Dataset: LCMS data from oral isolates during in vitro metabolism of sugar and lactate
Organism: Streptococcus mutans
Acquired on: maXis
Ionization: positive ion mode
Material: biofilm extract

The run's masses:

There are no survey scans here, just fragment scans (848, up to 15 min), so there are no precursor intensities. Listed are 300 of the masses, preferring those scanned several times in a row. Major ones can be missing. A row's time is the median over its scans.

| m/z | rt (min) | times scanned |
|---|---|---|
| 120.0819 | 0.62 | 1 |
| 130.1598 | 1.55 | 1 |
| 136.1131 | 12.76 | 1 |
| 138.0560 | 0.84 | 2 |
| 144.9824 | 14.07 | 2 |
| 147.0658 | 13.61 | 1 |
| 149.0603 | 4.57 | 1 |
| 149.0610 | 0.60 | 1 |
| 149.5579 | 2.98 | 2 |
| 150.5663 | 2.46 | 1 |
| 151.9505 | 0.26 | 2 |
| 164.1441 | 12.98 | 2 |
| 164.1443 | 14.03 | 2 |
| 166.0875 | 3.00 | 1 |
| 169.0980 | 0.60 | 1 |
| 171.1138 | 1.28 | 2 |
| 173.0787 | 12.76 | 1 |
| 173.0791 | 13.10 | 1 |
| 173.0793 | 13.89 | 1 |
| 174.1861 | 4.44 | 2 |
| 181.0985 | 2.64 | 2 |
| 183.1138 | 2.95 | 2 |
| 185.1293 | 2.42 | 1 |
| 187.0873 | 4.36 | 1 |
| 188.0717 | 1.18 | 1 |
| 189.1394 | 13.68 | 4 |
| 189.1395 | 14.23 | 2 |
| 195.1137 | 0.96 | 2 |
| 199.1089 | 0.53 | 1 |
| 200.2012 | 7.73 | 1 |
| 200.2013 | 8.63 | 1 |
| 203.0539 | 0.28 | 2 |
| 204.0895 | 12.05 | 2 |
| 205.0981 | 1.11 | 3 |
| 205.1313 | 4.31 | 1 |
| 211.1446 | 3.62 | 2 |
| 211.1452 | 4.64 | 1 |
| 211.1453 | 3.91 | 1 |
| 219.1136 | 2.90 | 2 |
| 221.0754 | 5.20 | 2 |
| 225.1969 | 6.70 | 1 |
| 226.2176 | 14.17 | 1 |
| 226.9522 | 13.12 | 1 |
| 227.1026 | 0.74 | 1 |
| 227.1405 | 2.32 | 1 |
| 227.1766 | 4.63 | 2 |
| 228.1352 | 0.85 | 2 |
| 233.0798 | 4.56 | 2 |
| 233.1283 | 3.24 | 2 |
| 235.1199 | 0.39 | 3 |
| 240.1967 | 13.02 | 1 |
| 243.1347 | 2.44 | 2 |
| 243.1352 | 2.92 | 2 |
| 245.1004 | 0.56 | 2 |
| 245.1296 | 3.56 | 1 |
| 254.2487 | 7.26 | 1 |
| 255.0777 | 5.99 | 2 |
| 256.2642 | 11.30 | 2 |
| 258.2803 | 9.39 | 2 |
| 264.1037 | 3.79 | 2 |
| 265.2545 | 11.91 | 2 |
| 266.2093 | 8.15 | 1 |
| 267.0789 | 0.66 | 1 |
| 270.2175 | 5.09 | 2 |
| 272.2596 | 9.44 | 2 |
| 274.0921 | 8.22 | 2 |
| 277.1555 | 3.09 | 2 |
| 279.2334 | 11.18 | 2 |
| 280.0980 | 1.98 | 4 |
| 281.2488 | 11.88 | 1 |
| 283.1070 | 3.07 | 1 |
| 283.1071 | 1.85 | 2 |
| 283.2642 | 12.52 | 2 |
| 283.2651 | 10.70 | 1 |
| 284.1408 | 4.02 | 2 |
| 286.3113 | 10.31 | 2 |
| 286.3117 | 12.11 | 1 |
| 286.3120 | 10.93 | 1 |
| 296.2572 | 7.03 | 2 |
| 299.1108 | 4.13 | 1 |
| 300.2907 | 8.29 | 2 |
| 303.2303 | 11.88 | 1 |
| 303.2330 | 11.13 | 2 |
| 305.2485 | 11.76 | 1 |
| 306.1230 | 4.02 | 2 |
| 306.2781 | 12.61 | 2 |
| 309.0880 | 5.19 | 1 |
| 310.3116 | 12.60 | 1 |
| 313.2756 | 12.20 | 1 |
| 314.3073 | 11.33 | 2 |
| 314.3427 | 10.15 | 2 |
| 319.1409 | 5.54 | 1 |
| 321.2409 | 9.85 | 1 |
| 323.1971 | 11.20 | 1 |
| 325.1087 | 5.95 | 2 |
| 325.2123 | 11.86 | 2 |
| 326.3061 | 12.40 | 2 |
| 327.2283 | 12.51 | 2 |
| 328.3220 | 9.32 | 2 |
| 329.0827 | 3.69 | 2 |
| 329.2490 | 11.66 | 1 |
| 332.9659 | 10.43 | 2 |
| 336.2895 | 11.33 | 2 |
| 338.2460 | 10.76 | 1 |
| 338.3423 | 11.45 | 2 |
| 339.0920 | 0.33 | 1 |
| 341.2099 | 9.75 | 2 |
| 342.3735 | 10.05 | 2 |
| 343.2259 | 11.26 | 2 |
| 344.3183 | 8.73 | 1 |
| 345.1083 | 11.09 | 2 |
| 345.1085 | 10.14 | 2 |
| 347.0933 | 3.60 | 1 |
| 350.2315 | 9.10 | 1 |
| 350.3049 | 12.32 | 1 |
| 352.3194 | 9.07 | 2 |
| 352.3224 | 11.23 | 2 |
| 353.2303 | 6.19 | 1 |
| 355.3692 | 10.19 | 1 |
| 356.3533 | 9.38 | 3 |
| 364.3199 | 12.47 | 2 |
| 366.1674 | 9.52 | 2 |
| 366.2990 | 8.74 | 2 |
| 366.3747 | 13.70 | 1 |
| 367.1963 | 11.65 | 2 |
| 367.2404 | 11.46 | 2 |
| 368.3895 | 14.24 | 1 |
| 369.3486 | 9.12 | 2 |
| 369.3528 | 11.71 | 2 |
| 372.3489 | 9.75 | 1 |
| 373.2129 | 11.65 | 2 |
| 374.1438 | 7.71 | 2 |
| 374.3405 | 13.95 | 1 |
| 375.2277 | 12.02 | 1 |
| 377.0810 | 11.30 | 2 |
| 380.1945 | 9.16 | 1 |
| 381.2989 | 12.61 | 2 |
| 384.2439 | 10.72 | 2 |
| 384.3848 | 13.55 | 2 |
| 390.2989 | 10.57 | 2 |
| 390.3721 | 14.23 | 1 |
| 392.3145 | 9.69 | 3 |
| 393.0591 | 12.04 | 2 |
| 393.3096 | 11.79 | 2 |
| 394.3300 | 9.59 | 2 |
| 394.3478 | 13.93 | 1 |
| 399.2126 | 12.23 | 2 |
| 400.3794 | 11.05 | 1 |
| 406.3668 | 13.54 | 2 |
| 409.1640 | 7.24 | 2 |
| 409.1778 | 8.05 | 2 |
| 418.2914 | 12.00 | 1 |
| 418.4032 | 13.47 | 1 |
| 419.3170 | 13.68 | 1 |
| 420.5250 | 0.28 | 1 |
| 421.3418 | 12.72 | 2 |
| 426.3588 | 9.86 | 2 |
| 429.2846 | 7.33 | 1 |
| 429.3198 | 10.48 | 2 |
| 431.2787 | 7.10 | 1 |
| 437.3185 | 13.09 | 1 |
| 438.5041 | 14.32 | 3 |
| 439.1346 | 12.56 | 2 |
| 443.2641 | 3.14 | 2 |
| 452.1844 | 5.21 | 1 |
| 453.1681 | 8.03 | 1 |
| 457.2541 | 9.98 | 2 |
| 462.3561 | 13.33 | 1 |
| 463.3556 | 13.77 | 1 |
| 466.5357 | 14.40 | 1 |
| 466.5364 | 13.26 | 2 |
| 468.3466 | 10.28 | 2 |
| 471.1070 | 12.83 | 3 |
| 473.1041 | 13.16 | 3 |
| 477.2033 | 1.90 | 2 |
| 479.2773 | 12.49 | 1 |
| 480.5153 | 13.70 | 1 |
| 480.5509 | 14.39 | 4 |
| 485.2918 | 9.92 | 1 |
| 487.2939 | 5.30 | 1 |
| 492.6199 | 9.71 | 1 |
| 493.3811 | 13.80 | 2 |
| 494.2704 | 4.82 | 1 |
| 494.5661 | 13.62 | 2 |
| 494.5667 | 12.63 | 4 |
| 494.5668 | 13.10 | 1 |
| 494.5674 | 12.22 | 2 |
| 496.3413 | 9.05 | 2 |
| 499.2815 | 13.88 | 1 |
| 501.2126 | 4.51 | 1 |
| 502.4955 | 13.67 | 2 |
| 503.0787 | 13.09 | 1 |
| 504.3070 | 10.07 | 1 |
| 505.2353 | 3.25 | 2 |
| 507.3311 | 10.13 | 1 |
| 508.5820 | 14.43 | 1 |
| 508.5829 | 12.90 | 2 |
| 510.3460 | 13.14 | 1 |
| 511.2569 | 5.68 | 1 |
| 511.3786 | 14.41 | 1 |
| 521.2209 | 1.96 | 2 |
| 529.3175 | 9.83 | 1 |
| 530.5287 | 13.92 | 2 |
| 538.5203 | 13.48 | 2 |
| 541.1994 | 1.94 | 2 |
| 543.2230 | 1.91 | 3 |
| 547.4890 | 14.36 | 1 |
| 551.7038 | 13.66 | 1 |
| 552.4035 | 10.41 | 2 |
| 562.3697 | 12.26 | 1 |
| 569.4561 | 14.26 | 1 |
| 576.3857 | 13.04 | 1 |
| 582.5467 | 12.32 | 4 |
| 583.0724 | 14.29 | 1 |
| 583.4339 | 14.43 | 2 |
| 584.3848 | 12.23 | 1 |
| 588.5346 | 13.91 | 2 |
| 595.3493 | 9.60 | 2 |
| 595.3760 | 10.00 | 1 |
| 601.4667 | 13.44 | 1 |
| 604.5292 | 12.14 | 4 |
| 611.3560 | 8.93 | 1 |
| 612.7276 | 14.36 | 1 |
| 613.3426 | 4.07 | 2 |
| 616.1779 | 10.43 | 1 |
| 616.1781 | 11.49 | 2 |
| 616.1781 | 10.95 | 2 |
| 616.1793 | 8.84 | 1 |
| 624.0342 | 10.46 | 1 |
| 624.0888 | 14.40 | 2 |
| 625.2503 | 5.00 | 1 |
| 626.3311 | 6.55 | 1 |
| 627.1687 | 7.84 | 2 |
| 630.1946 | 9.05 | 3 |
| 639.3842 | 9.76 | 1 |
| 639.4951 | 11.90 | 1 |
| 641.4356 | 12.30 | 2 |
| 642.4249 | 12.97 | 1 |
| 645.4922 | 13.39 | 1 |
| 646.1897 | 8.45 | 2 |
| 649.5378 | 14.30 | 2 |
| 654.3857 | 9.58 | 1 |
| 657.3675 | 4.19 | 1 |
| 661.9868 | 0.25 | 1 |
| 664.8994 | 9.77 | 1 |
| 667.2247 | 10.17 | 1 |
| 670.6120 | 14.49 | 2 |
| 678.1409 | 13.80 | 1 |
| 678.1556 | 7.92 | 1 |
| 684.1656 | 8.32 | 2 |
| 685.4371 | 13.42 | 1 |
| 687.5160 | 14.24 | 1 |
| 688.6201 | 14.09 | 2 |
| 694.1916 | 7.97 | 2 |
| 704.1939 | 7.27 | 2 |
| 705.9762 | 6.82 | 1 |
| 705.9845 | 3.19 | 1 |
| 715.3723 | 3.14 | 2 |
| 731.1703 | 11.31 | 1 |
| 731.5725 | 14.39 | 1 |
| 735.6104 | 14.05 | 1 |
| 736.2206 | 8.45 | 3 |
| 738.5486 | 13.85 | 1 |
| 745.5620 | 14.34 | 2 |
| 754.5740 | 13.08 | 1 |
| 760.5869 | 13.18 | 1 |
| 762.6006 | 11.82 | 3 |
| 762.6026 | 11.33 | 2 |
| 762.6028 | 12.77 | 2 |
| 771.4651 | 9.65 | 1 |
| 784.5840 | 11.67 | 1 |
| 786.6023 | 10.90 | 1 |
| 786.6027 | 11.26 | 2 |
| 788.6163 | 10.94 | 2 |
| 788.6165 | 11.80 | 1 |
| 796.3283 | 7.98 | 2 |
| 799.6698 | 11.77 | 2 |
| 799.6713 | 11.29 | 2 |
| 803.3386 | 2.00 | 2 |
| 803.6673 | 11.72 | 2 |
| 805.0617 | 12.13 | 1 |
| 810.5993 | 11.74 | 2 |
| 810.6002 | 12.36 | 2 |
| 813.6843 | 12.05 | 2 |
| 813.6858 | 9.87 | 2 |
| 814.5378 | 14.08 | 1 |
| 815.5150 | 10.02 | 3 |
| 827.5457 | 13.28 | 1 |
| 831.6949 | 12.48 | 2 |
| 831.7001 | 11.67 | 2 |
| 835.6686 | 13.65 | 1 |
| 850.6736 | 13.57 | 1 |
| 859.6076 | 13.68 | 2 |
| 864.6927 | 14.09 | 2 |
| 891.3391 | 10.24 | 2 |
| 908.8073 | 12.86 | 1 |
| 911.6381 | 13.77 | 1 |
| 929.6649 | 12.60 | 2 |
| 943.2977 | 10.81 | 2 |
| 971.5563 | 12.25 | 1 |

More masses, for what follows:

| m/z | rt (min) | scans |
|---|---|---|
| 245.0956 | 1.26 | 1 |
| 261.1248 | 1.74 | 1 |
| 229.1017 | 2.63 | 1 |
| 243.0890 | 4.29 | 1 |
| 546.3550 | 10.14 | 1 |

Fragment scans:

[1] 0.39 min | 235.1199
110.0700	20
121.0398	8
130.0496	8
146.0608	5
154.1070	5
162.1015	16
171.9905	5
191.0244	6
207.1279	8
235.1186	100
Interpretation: [M+H]+ of C11H14N4O2; best candidate, uncertain: Cyclo(his-pro), O=C1C(Cc2cnc[nH]2)N=C(O)C2CCCN12.

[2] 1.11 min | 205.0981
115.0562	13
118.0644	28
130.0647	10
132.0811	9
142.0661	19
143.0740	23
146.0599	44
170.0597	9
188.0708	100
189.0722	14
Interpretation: Formula C11H12N2O2, ion [M+H]+. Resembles Tryptophan (NC(Cc1c[nH]c2ccccc12)C(=O)O) but not peak for peak; possibly an isomer. Belongs to Indoles and derivatives.
Fragment ions:
  188.0708 C11H10NO2+ (NH3 lost)
  170.0597 C11H8NO+ (H2O + NH3 lost)
  146.0599 C9H8NO+ (C2H5NO lost)
  142.0661 C10H8N+ (CH5NO2 lost)
  132.0811 C9H10N+ (C2H3NO2 lost)
  130.0647 C9H8N+ (C2H5NO2 lost)
  118.0644 C8H8N+ (C3H5NO2 lost)

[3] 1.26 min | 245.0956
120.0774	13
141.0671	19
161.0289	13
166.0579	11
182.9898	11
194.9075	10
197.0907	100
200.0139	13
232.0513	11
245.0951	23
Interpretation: Tentatively CSCCC1NC(=O)C2CC(O)CN2C1=O or a related isomer (C10H16N2O3S, [M+H]+). A better scan would help confirm this. (p = 0.55).
Fragment ions:
  245.0951 precursor
  197.0907 C9H13N2O3+ (CH4S lost)
  141.0671 C6H9N2O2+ (C4H8OS lost)

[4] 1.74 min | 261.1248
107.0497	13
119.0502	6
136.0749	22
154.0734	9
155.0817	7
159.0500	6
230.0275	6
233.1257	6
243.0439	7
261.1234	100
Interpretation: Tentatively cyclo(tyrosyl-prolyl), O=C1NC(Cc2ccc(O)cc2)C(=O)N2CCCC12 or a related isomer (C14H16N2O3, [M+H]+).

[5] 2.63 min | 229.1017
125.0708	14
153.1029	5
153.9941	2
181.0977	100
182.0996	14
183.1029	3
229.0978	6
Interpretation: Tentatively cyclo(methionylpropyl), CSCCC1NC(=O)C2CCCN2C1=O or a related isomer (C10H16N2O2S, [M+H]+). (p = 0.59).
Fragment ions:
  229.0978 precursor
  181.0977 C9H13N2O2+ (CH4S lost)
  153.1029 C8H13N2O+ (C2H4OS lost)
  125.0708 C6H9N2O+ (C4H8OS lost)

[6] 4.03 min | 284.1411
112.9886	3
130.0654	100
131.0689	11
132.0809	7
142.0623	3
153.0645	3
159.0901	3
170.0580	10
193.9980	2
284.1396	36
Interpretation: C16H17N3O2, [M+H]+: cyclo(L-Trp-L-Pro) or an isomer (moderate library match). O=C1NC(Cc2c[nH]c3ccccc23)C(=O)N2CCCC12. Compound class: Carboxylic acids and derivatives.
Fragment ions:
  284.1396 precursor
  170.0580 C11H8NO+ (C5H10N2O lost)
  159.0901 C10H11N2+ (C6H7NO2 lost)
  153.0645 C7H9N2O2+ (C9H9N lost)
  132.0809 C9H10N+ (C7H8N2O2 lost)
  130.0654 C9H8N+ (C7H10N2O2 lost)

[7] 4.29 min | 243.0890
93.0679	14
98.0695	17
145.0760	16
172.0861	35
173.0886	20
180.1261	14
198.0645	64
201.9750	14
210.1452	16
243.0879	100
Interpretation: [M+H]+ of C12H10N4O2; best candidate, uncertain: lumichrome, Cc1cc2nc3[nH]c(=O)[nH]c(=O)c3nc2cc1C.

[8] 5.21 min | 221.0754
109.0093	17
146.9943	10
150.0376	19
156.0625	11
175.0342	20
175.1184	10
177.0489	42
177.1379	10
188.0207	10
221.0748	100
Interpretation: Tentatively 2-(4-Morpholinyl)benzothiazole, c1ccc2sc(N3CCOCC3)nc2c1 or a related isomer (C11H12N2OS, [M+H]+).

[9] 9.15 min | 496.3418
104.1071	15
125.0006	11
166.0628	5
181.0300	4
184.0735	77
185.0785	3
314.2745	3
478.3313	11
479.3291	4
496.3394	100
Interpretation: lysophosphatidylcholine; LPC 16:0; C24H50NO7P; [M+H]+.
Fragment ions:
  496.3394 precursor
  478.3313 C24H49NO6P+ (H2O lost)
  125.0006 C2H6O4P+
  104.1071 C5H14NO+

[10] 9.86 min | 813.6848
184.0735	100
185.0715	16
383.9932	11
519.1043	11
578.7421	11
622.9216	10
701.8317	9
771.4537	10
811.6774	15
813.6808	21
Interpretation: SM 42:2;O2, C47H93N2O6P, [M+H]+; sphingomyelin by its class-specific fragments. Sum composition; the individual chains are not resolved.

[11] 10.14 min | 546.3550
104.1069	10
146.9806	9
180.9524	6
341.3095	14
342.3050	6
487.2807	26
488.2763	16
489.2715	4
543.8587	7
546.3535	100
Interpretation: [M+Na]+ of LPC 18:0, C26H54NO7P. (p = 0.93).
Fragment ions:
  546.3535 precursor
  488.2763 C22H44NNaO7P+ (C4H10 lost)
  487.2807 C23H45NaO7P+ (C3H9N lost)
  146.9806 C2H5NaO4P+
  104.1069 C5H14NO+

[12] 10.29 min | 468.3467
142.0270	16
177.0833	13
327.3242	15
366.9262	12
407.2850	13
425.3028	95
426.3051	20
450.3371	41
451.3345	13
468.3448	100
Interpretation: Likely the lipid LPE O-18:0 (C23H50NO6P, [M+H]+). A better scan would help confirm this. (p = 0.75).
Fragment ions:
  468.3448 precursor
  450.3371 C23H49NO5P+ (H2O lost)
  425.3028 C21H46O6P+ (C2H5N lost)
  327.3242 C21H43O2+ (C2H8NO4P lost)

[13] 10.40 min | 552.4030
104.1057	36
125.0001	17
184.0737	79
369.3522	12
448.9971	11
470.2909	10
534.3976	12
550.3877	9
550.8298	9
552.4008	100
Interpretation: [M+H]+ of LPC 20:0, C28H58NO7P (rule-based lipid annotation).
Fragment ions:
  552.4008 precursor
  369.3522 C27H45+
  125.0001 C2H6O4P+
  104.1057 C5H14NO+

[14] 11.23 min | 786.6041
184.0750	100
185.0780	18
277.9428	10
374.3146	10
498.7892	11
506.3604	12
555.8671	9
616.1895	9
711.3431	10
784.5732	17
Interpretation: Fragments are those of a phosphatidylcholine. Mass fits PC 36:2, C44H84NO8P, as [M+H]+.
Fragment ions:
  506.3604 C26H53NO6P+

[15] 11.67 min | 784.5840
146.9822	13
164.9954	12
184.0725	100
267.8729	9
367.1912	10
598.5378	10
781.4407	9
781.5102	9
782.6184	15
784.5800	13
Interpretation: Likely the lipid PC 36:3 (C44H82NO8P, [M+H]+). (p = 0.74).
Fragment ions:
  784.5800 precursor
  184.0725 C5H15NO4P+
  164.9954 C4H6O5P+
  146.9822 C4H4O4P+

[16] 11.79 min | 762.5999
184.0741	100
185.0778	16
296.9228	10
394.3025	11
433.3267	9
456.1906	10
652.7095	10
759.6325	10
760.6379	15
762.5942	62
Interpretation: Lipid: PC 34:0 (C42H84NO8P, [M+H]+). Only the total of carbons and double bonds is known.

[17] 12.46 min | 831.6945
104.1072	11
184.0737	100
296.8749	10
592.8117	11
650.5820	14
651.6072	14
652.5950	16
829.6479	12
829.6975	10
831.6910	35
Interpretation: Likely the lipid SM 42:1;O3 (C47H95N2O7P, [M+H]+). A better scan would help confirm this. (p = 0.70).
Fragment ions:
  831.6910 precursor
  104.1072 C5H14NO+

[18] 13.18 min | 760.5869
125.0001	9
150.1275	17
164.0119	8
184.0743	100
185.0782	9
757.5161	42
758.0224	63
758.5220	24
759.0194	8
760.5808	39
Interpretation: phosphatidylcholine; PC 34:1; C42H82NO8P; [M+H]+.
Fragment ions:
  760.5808 precursor
  150.1275 C10H16N+
  125.0001 C2H6O4P+

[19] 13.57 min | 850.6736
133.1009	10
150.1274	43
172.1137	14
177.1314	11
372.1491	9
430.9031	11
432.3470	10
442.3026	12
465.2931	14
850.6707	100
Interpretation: Tentatively the lipid HexCer 42:1;O3 (C48H93NO9, [M+Na]+). This ion alone may not settle the call. (p = 0.64).
Fragment ions:
  850.6707 precursor
  172.1137 C12H14N+
  150.1274 C10H16N+
  133.1009 C10H13+

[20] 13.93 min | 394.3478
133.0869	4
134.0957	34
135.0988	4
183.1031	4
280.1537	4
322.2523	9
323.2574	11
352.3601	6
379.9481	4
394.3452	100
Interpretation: Tentatively DODPA, CC(C)(C)CC(C)(C)c1ccc(Nc2ccc(C(C)(C)CC(C)(C)C)cc2)cc1 or a related isomer (C28H43N, [M+H]+). (p = 0.64). Class: Benzene and substituted derivatives.
Candidates for C28H43N [M+H]+, with the chance of each:
  DODPA, CC(C)(C)CC(C)(C)c1ccc(Nc2ccc(C(C)(C)CC(C)(C)C)cc2)cc1: 0.43
  CCC(C)CC(C)(C)c1ccc(Nc2ccc(C(C)(C)CC(C)(C)C)cc2)cc1: 0.06
  not listed: 0.51
Fragment ions:
  394.3452 precursor
  322.2523 C23H32N+ (C5H12 lost)
  134.0957 C9H12N+

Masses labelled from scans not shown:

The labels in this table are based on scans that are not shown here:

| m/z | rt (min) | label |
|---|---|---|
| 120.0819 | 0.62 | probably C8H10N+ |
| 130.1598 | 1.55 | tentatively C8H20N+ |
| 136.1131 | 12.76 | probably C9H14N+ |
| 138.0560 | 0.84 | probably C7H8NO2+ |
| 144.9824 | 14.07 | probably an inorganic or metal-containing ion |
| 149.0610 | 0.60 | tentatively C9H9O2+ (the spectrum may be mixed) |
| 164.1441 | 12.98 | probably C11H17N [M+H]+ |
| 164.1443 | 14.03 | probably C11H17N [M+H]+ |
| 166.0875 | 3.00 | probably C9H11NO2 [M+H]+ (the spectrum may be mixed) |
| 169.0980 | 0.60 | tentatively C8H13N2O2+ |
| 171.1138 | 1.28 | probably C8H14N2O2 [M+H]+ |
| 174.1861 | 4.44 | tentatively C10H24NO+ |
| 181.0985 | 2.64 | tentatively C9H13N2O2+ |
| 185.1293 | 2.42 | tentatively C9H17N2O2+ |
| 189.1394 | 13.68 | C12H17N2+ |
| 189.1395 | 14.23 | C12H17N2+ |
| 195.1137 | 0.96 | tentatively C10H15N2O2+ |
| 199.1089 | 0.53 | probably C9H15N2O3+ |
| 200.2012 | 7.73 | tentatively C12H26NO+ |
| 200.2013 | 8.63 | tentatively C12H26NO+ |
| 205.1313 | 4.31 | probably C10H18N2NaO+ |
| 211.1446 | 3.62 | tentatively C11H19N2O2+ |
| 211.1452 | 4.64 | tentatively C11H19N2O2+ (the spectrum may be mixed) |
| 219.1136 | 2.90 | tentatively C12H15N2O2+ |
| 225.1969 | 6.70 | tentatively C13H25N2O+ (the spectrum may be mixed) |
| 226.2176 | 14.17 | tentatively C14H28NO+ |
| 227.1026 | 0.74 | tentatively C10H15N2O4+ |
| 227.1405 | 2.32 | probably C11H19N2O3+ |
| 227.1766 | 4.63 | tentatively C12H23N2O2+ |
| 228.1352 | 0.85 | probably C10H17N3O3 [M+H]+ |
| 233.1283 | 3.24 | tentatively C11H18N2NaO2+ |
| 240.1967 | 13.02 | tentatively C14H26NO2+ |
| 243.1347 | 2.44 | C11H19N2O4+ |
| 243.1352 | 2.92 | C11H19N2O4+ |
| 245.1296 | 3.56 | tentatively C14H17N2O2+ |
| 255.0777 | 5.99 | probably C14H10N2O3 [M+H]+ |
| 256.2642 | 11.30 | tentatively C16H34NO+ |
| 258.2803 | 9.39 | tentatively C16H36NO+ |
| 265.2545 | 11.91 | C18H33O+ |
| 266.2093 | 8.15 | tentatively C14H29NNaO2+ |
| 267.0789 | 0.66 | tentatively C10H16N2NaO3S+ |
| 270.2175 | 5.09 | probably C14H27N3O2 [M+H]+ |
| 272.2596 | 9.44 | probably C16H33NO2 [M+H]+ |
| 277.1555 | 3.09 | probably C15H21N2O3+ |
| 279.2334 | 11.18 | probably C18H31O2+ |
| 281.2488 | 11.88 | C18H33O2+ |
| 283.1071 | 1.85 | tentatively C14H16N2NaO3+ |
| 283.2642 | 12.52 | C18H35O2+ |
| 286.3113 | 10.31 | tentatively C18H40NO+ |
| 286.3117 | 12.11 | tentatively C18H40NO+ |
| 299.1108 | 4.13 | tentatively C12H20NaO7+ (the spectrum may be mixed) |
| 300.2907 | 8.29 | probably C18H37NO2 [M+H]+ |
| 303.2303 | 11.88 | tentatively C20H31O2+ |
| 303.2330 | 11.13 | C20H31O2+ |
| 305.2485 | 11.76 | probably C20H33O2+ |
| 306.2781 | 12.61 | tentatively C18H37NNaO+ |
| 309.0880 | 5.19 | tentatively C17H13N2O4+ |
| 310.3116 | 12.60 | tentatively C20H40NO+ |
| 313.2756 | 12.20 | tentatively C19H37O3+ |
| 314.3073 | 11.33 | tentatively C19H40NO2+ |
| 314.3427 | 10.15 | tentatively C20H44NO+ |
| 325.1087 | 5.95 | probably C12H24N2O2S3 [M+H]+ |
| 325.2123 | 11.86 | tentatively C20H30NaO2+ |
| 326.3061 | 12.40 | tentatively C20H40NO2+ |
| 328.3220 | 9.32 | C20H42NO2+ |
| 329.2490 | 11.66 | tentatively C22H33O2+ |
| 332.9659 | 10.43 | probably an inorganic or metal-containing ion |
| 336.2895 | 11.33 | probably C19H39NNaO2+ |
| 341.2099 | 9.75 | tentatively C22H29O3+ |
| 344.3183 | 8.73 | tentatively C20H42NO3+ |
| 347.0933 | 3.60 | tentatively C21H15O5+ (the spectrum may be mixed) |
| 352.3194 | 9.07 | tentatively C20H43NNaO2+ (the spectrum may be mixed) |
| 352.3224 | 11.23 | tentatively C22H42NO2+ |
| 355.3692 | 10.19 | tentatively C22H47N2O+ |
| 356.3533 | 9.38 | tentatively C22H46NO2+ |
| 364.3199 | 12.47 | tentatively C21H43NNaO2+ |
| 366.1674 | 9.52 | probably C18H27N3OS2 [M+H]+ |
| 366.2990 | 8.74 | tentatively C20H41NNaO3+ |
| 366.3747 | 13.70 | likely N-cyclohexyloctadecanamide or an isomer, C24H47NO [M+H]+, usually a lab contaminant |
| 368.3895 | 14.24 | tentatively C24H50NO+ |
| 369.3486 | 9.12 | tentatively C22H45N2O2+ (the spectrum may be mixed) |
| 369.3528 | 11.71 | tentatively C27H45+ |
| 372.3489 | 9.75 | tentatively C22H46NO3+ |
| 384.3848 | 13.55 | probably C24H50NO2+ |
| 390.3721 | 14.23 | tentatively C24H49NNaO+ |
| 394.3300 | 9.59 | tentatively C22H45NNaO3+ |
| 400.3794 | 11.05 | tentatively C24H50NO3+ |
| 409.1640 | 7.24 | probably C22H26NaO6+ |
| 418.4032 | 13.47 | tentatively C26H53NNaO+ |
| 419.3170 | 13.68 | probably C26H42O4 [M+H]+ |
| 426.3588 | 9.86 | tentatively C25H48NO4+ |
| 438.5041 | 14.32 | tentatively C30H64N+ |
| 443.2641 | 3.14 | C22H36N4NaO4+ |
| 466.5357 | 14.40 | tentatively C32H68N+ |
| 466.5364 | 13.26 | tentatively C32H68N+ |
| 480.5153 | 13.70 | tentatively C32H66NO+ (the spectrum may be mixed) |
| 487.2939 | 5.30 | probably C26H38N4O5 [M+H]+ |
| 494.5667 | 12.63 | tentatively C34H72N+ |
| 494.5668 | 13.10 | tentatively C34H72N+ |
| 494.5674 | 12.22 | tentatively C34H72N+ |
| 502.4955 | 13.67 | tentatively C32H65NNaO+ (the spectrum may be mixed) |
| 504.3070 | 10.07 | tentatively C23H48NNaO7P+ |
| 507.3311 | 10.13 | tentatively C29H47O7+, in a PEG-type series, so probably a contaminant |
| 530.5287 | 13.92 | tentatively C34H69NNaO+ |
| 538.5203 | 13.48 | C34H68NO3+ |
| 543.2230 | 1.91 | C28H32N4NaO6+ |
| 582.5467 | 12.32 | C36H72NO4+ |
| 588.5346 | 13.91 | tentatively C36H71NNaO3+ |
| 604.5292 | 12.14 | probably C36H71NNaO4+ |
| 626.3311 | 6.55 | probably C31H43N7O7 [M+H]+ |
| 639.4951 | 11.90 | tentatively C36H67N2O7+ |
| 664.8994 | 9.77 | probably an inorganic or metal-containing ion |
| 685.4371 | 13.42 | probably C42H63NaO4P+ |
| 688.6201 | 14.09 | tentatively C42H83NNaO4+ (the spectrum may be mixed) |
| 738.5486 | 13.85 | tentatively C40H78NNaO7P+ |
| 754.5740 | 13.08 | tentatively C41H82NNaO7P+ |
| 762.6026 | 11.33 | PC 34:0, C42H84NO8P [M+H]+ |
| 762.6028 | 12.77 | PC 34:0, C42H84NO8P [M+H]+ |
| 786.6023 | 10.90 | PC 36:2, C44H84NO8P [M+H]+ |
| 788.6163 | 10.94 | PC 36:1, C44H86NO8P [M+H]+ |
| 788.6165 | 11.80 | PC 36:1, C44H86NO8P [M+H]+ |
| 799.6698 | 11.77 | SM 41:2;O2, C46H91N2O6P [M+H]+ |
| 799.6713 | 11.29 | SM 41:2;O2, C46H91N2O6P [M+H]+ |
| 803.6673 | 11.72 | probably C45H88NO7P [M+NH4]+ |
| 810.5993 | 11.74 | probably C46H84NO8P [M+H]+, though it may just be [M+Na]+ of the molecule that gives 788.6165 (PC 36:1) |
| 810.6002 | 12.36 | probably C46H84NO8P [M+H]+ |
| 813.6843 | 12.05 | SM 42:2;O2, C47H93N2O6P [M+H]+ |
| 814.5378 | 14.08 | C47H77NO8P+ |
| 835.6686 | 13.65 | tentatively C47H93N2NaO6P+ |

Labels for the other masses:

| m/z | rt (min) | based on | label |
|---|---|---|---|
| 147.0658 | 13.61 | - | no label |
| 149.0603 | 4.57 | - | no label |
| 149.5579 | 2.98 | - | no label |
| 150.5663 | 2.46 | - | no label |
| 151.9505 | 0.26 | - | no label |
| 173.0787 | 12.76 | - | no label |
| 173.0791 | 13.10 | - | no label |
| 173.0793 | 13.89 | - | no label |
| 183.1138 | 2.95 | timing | probably [M+NH4]+ of the molecule that gives 166.0875 (C9H11NO2) |
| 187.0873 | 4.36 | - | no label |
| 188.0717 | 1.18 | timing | probably [M+H-NH3]+ of the molecule that gives 205.0981 (tentatively Tryptophan or an isomer) |
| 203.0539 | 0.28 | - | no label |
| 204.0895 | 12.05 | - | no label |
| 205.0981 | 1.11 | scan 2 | tentatively Tryptophan or an isomer, C11H12N2O2 [M+H]+ |
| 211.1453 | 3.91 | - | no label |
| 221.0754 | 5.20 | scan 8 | tentatively 2-(4-Morpholinyl)benzothiazole or an isomer, C11H12N2OS [M+H]+, usually a lab contaminant |
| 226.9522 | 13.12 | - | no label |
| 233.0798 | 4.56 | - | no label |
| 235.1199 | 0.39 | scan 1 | tentatively Cyclo(his-pro), C11H14N4O2 [M+H]+ |
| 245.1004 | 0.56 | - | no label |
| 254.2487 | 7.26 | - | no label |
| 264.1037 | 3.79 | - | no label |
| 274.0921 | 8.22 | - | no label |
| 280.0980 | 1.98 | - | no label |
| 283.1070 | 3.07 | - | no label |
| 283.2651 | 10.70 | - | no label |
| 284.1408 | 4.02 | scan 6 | tentatively cyclo(L-Trp-L-Pro) or an isomer, C16H17N3O2 [M+H]+ |
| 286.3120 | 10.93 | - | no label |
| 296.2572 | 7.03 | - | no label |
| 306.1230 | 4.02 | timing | probably [M+Na]+ of the molecule that gives 284.1408 (tentatively cyclo(L-Trp-L-Pro) or an isomer) |
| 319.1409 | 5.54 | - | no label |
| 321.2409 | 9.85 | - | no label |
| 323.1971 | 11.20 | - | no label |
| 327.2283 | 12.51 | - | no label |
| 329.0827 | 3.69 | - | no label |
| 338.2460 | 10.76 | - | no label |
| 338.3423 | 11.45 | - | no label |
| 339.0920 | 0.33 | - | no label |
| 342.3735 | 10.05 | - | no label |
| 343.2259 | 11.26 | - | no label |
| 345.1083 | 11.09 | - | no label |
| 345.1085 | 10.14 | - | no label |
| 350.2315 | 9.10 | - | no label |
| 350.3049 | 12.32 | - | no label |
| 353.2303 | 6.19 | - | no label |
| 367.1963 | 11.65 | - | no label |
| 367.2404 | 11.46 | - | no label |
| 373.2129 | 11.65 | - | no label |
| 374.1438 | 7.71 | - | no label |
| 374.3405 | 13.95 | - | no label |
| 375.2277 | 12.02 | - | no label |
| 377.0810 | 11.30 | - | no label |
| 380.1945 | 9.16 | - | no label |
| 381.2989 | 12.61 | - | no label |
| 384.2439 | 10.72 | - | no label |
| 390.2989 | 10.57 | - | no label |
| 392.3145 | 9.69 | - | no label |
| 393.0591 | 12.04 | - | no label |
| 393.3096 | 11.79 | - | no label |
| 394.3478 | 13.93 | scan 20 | tentatively DODPA or an isomer, C28H43N [M+H]+, usually a lab contaminant |
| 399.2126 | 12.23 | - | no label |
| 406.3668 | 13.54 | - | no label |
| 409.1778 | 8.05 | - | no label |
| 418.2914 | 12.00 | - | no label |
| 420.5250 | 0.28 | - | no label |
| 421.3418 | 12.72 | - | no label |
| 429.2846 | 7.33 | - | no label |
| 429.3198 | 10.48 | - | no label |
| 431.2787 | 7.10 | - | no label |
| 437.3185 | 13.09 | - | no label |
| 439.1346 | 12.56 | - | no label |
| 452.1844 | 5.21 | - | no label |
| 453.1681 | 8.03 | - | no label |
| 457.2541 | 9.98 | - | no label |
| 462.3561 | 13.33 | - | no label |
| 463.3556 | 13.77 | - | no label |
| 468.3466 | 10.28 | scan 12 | likely LPE O-18:0, C23H50NO6P [M+H]+ |
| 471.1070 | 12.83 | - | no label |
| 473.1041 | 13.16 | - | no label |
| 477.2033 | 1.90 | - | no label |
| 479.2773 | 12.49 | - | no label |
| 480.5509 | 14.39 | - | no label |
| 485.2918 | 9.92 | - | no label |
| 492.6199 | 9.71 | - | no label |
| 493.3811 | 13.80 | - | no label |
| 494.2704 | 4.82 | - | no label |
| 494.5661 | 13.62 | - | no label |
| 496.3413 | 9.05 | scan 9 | LPC 16:0, C24H50NO7P [M+H]+ |
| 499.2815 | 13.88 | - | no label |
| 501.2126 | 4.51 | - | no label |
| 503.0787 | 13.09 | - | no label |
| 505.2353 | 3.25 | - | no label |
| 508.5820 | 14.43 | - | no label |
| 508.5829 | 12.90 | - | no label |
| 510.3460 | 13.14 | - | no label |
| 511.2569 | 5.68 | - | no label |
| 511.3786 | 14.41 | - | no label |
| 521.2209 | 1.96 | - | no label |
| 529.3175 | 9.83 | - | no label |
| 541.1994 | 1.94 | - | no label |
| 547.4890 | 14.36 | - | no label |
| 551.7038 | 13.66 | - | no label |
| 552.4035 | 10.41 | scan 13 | LPC 20:0, C28H58NO7P [M+H]+ |
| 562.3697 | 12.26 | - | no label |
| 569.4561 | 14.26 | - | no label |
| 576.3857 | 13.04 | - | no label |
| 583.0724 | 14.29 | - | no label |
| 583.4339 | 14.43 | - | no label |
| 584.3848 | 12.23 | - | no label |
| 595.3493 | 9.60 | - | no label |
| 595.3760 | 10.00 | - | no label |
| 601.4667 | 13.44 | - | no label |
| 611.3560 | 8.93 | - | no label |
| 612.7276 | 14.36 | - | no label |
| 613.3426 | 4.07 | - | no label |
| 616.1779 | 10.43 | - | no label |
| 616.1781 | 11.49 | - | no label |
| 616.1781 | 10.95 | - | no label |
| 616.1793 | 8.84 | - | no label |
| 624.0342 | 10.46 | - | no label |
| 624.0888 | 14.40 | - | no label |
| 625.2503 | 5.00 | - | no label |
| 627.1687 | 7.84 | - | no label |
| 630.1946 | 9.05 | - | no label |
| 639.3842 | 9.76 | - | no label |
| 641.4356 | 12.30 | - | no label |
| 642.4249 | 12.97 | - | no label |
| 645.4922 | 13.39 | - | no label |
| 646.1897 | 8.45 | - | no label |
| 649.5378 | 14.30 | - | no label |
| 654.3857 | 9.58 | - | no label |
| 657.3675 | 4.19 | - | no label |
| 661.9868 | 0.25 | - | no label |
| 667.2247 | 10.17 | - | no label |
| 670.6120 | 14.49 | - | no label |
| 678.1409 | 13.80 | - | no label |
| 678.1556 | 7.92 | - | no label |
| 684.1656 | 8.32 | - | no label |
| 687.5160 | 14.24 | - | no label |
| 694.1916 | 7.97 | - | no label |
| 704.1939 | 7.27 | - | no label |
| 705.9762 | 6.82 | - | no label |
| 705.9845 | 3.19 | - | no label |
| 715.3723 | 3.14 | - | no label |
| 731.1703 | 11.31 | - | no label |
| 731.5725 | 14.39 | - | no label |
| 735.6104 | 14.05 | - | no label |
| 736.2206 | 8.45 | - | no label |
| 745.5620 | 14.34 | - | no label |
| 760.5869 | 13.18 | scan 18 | PC 34:1, C42H82NO8P [M+H]+ |
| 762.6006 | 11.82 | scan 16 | PC 34:0, C42H84NO8P [M+H]+ |
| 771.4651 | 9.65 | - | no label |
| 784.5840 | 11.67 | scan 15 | likely PC 36:3, C44H82NO8P [M+H]+ |
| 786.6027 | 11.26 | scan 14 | PC 36:2, C44H84NO8P [M+H]+ |
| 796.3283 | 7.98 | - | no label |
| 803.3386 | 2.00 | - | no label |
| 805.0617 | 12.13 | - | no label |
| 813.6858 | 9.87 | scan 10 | SM 42:2;O2, C47H93N2O6P [M+H]+ |
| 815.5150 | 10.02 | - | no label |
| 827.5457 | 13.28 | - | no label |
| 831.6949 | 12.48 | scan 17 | likely SM 42:1;O3, C47H95N2O7P [M+H]+ |
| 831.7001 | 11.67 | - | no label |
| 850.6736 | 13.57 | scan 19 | tentatively HexCer 42:1;O3, C48H93NO9 [M+Na]+ |
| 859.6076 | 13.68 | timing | probably [2M+Na]+ of the molecule that gives 419.3170 (C26H42O4) |
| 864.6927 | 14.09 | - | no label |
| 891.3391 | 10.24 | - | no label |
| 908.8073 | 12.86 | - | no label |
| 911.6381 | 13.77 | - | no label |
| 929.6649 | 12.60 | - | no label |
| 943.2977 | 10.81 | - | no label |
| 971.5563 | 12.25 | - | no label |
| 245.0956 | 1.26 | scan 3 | tentatively CSCCC1NC(=O)C2CC(O)CN2C1=O or an isomer, C10H16N2O3S [M+H]+ |
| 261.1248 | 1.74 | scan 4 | tentatively cyclo(tyrosyl-prolyl) or an isomer, C14H16N2O3 [M+H]+ |
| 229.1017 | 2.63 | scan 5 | tentatively cyclo(methionylpropyl) or an isomer, C10H16N2O2S [M+H]+ |
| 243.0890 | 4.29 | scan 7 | tentatively lumichrome, C12H10N4O2 [M+H]+ |
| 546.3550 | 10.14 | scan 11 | LPC 18:0, C26H54NO7P [M+Na]+ |

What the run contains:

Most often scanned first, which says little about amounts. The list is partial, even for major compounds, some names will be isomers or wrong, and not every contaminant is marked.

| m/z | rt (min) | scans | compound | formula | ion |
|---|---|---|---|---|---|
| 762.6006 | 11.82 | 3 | PC 34:0 | C42H84NO8P | [M+H]+ |
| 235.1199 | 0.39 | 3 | tentatively Cyclo(his-pro) | C11H14N4O2 | [M+H]+ |
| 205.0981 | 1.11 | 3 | tentatively Tryptophan or an isomer | C11H12N2O2 | [M+H]+ |
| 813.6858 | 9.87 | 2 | SM 42:2;O2 | C47H93N2O6P | [M+H]+ |
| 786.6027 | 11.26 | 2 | PC 36:2 | C44H84NO8P | [M+H]+ |
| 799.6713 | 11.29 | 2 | SM 41:2;O2 | C46H91N2O6P | [M+H]+ |
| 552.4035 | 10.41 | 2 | LPC 20:0 | C28H58NO7P | [M+H]+ |
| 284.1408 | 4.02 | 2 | tentatively cyclo(L-Trp-L-Pro) or an isomer | C16H17N3O2 | [M+H]+ |
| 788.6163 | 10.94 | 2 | PC 36:1 | C44H86NO8P | [M+H]+ |
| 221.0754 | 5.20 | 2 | tentatively 2-(4-Morpholinyl)benzothiazole or an isomer, usually a lab contaminant | C11H12N2OS | [M+H]+ |
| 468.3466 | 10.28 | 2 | likely LPE O-18:0 | C23H50NO6P | [M+H]+ |
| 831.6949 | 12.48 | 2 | likely SM 42:1;O3 | C47H95N2O7P | [M+H]+ |
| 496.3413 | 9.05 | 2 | LPC 16:0 | C24H50NO7P | [M+H]+ |
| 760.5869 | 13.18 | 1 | PC 34:1 | C42H82NO8P | [M+H]+ |
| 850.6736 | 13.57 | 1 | tentatively HexCer 42:1;O3 | C48H93NO9 | [M+Na]+ |
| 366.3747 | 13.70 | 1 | likely N-cyclohexyloctadecanamide or an isomer, usually a lab contaminant | C24H47NO | [M+H]+ |
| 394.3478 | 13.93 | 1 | tentatively DODPA or an isomer, usually a lab contaminant | C28H43N | [M+H]+ |
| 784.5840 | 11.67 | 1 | likely PC 36:3 | C44H82NO8P | [M+H]+ |
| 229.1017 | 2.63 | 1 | tentatively cyclo(methionylpropyl) or an isomer | C10H16N2O2S | [M+H]+ |
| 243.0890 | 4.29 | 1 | tentatively lumichrome | C12H10N4O2 | [M+H]+ |
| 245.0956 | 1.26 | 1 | tentatively CSCCC1NC(=O)C2CC(O)CN2C1=O or an isomer | C10H16N2O3S | [M+H]+ |
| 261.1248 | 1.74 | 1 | tentatively cyclo(tyrosyl-prolyl) or an isomer | C14H16N2O3 | [M+H]+ |
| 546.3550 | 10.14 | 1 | LPC 18:0 | C26H54NO7P | [M+Na]+ |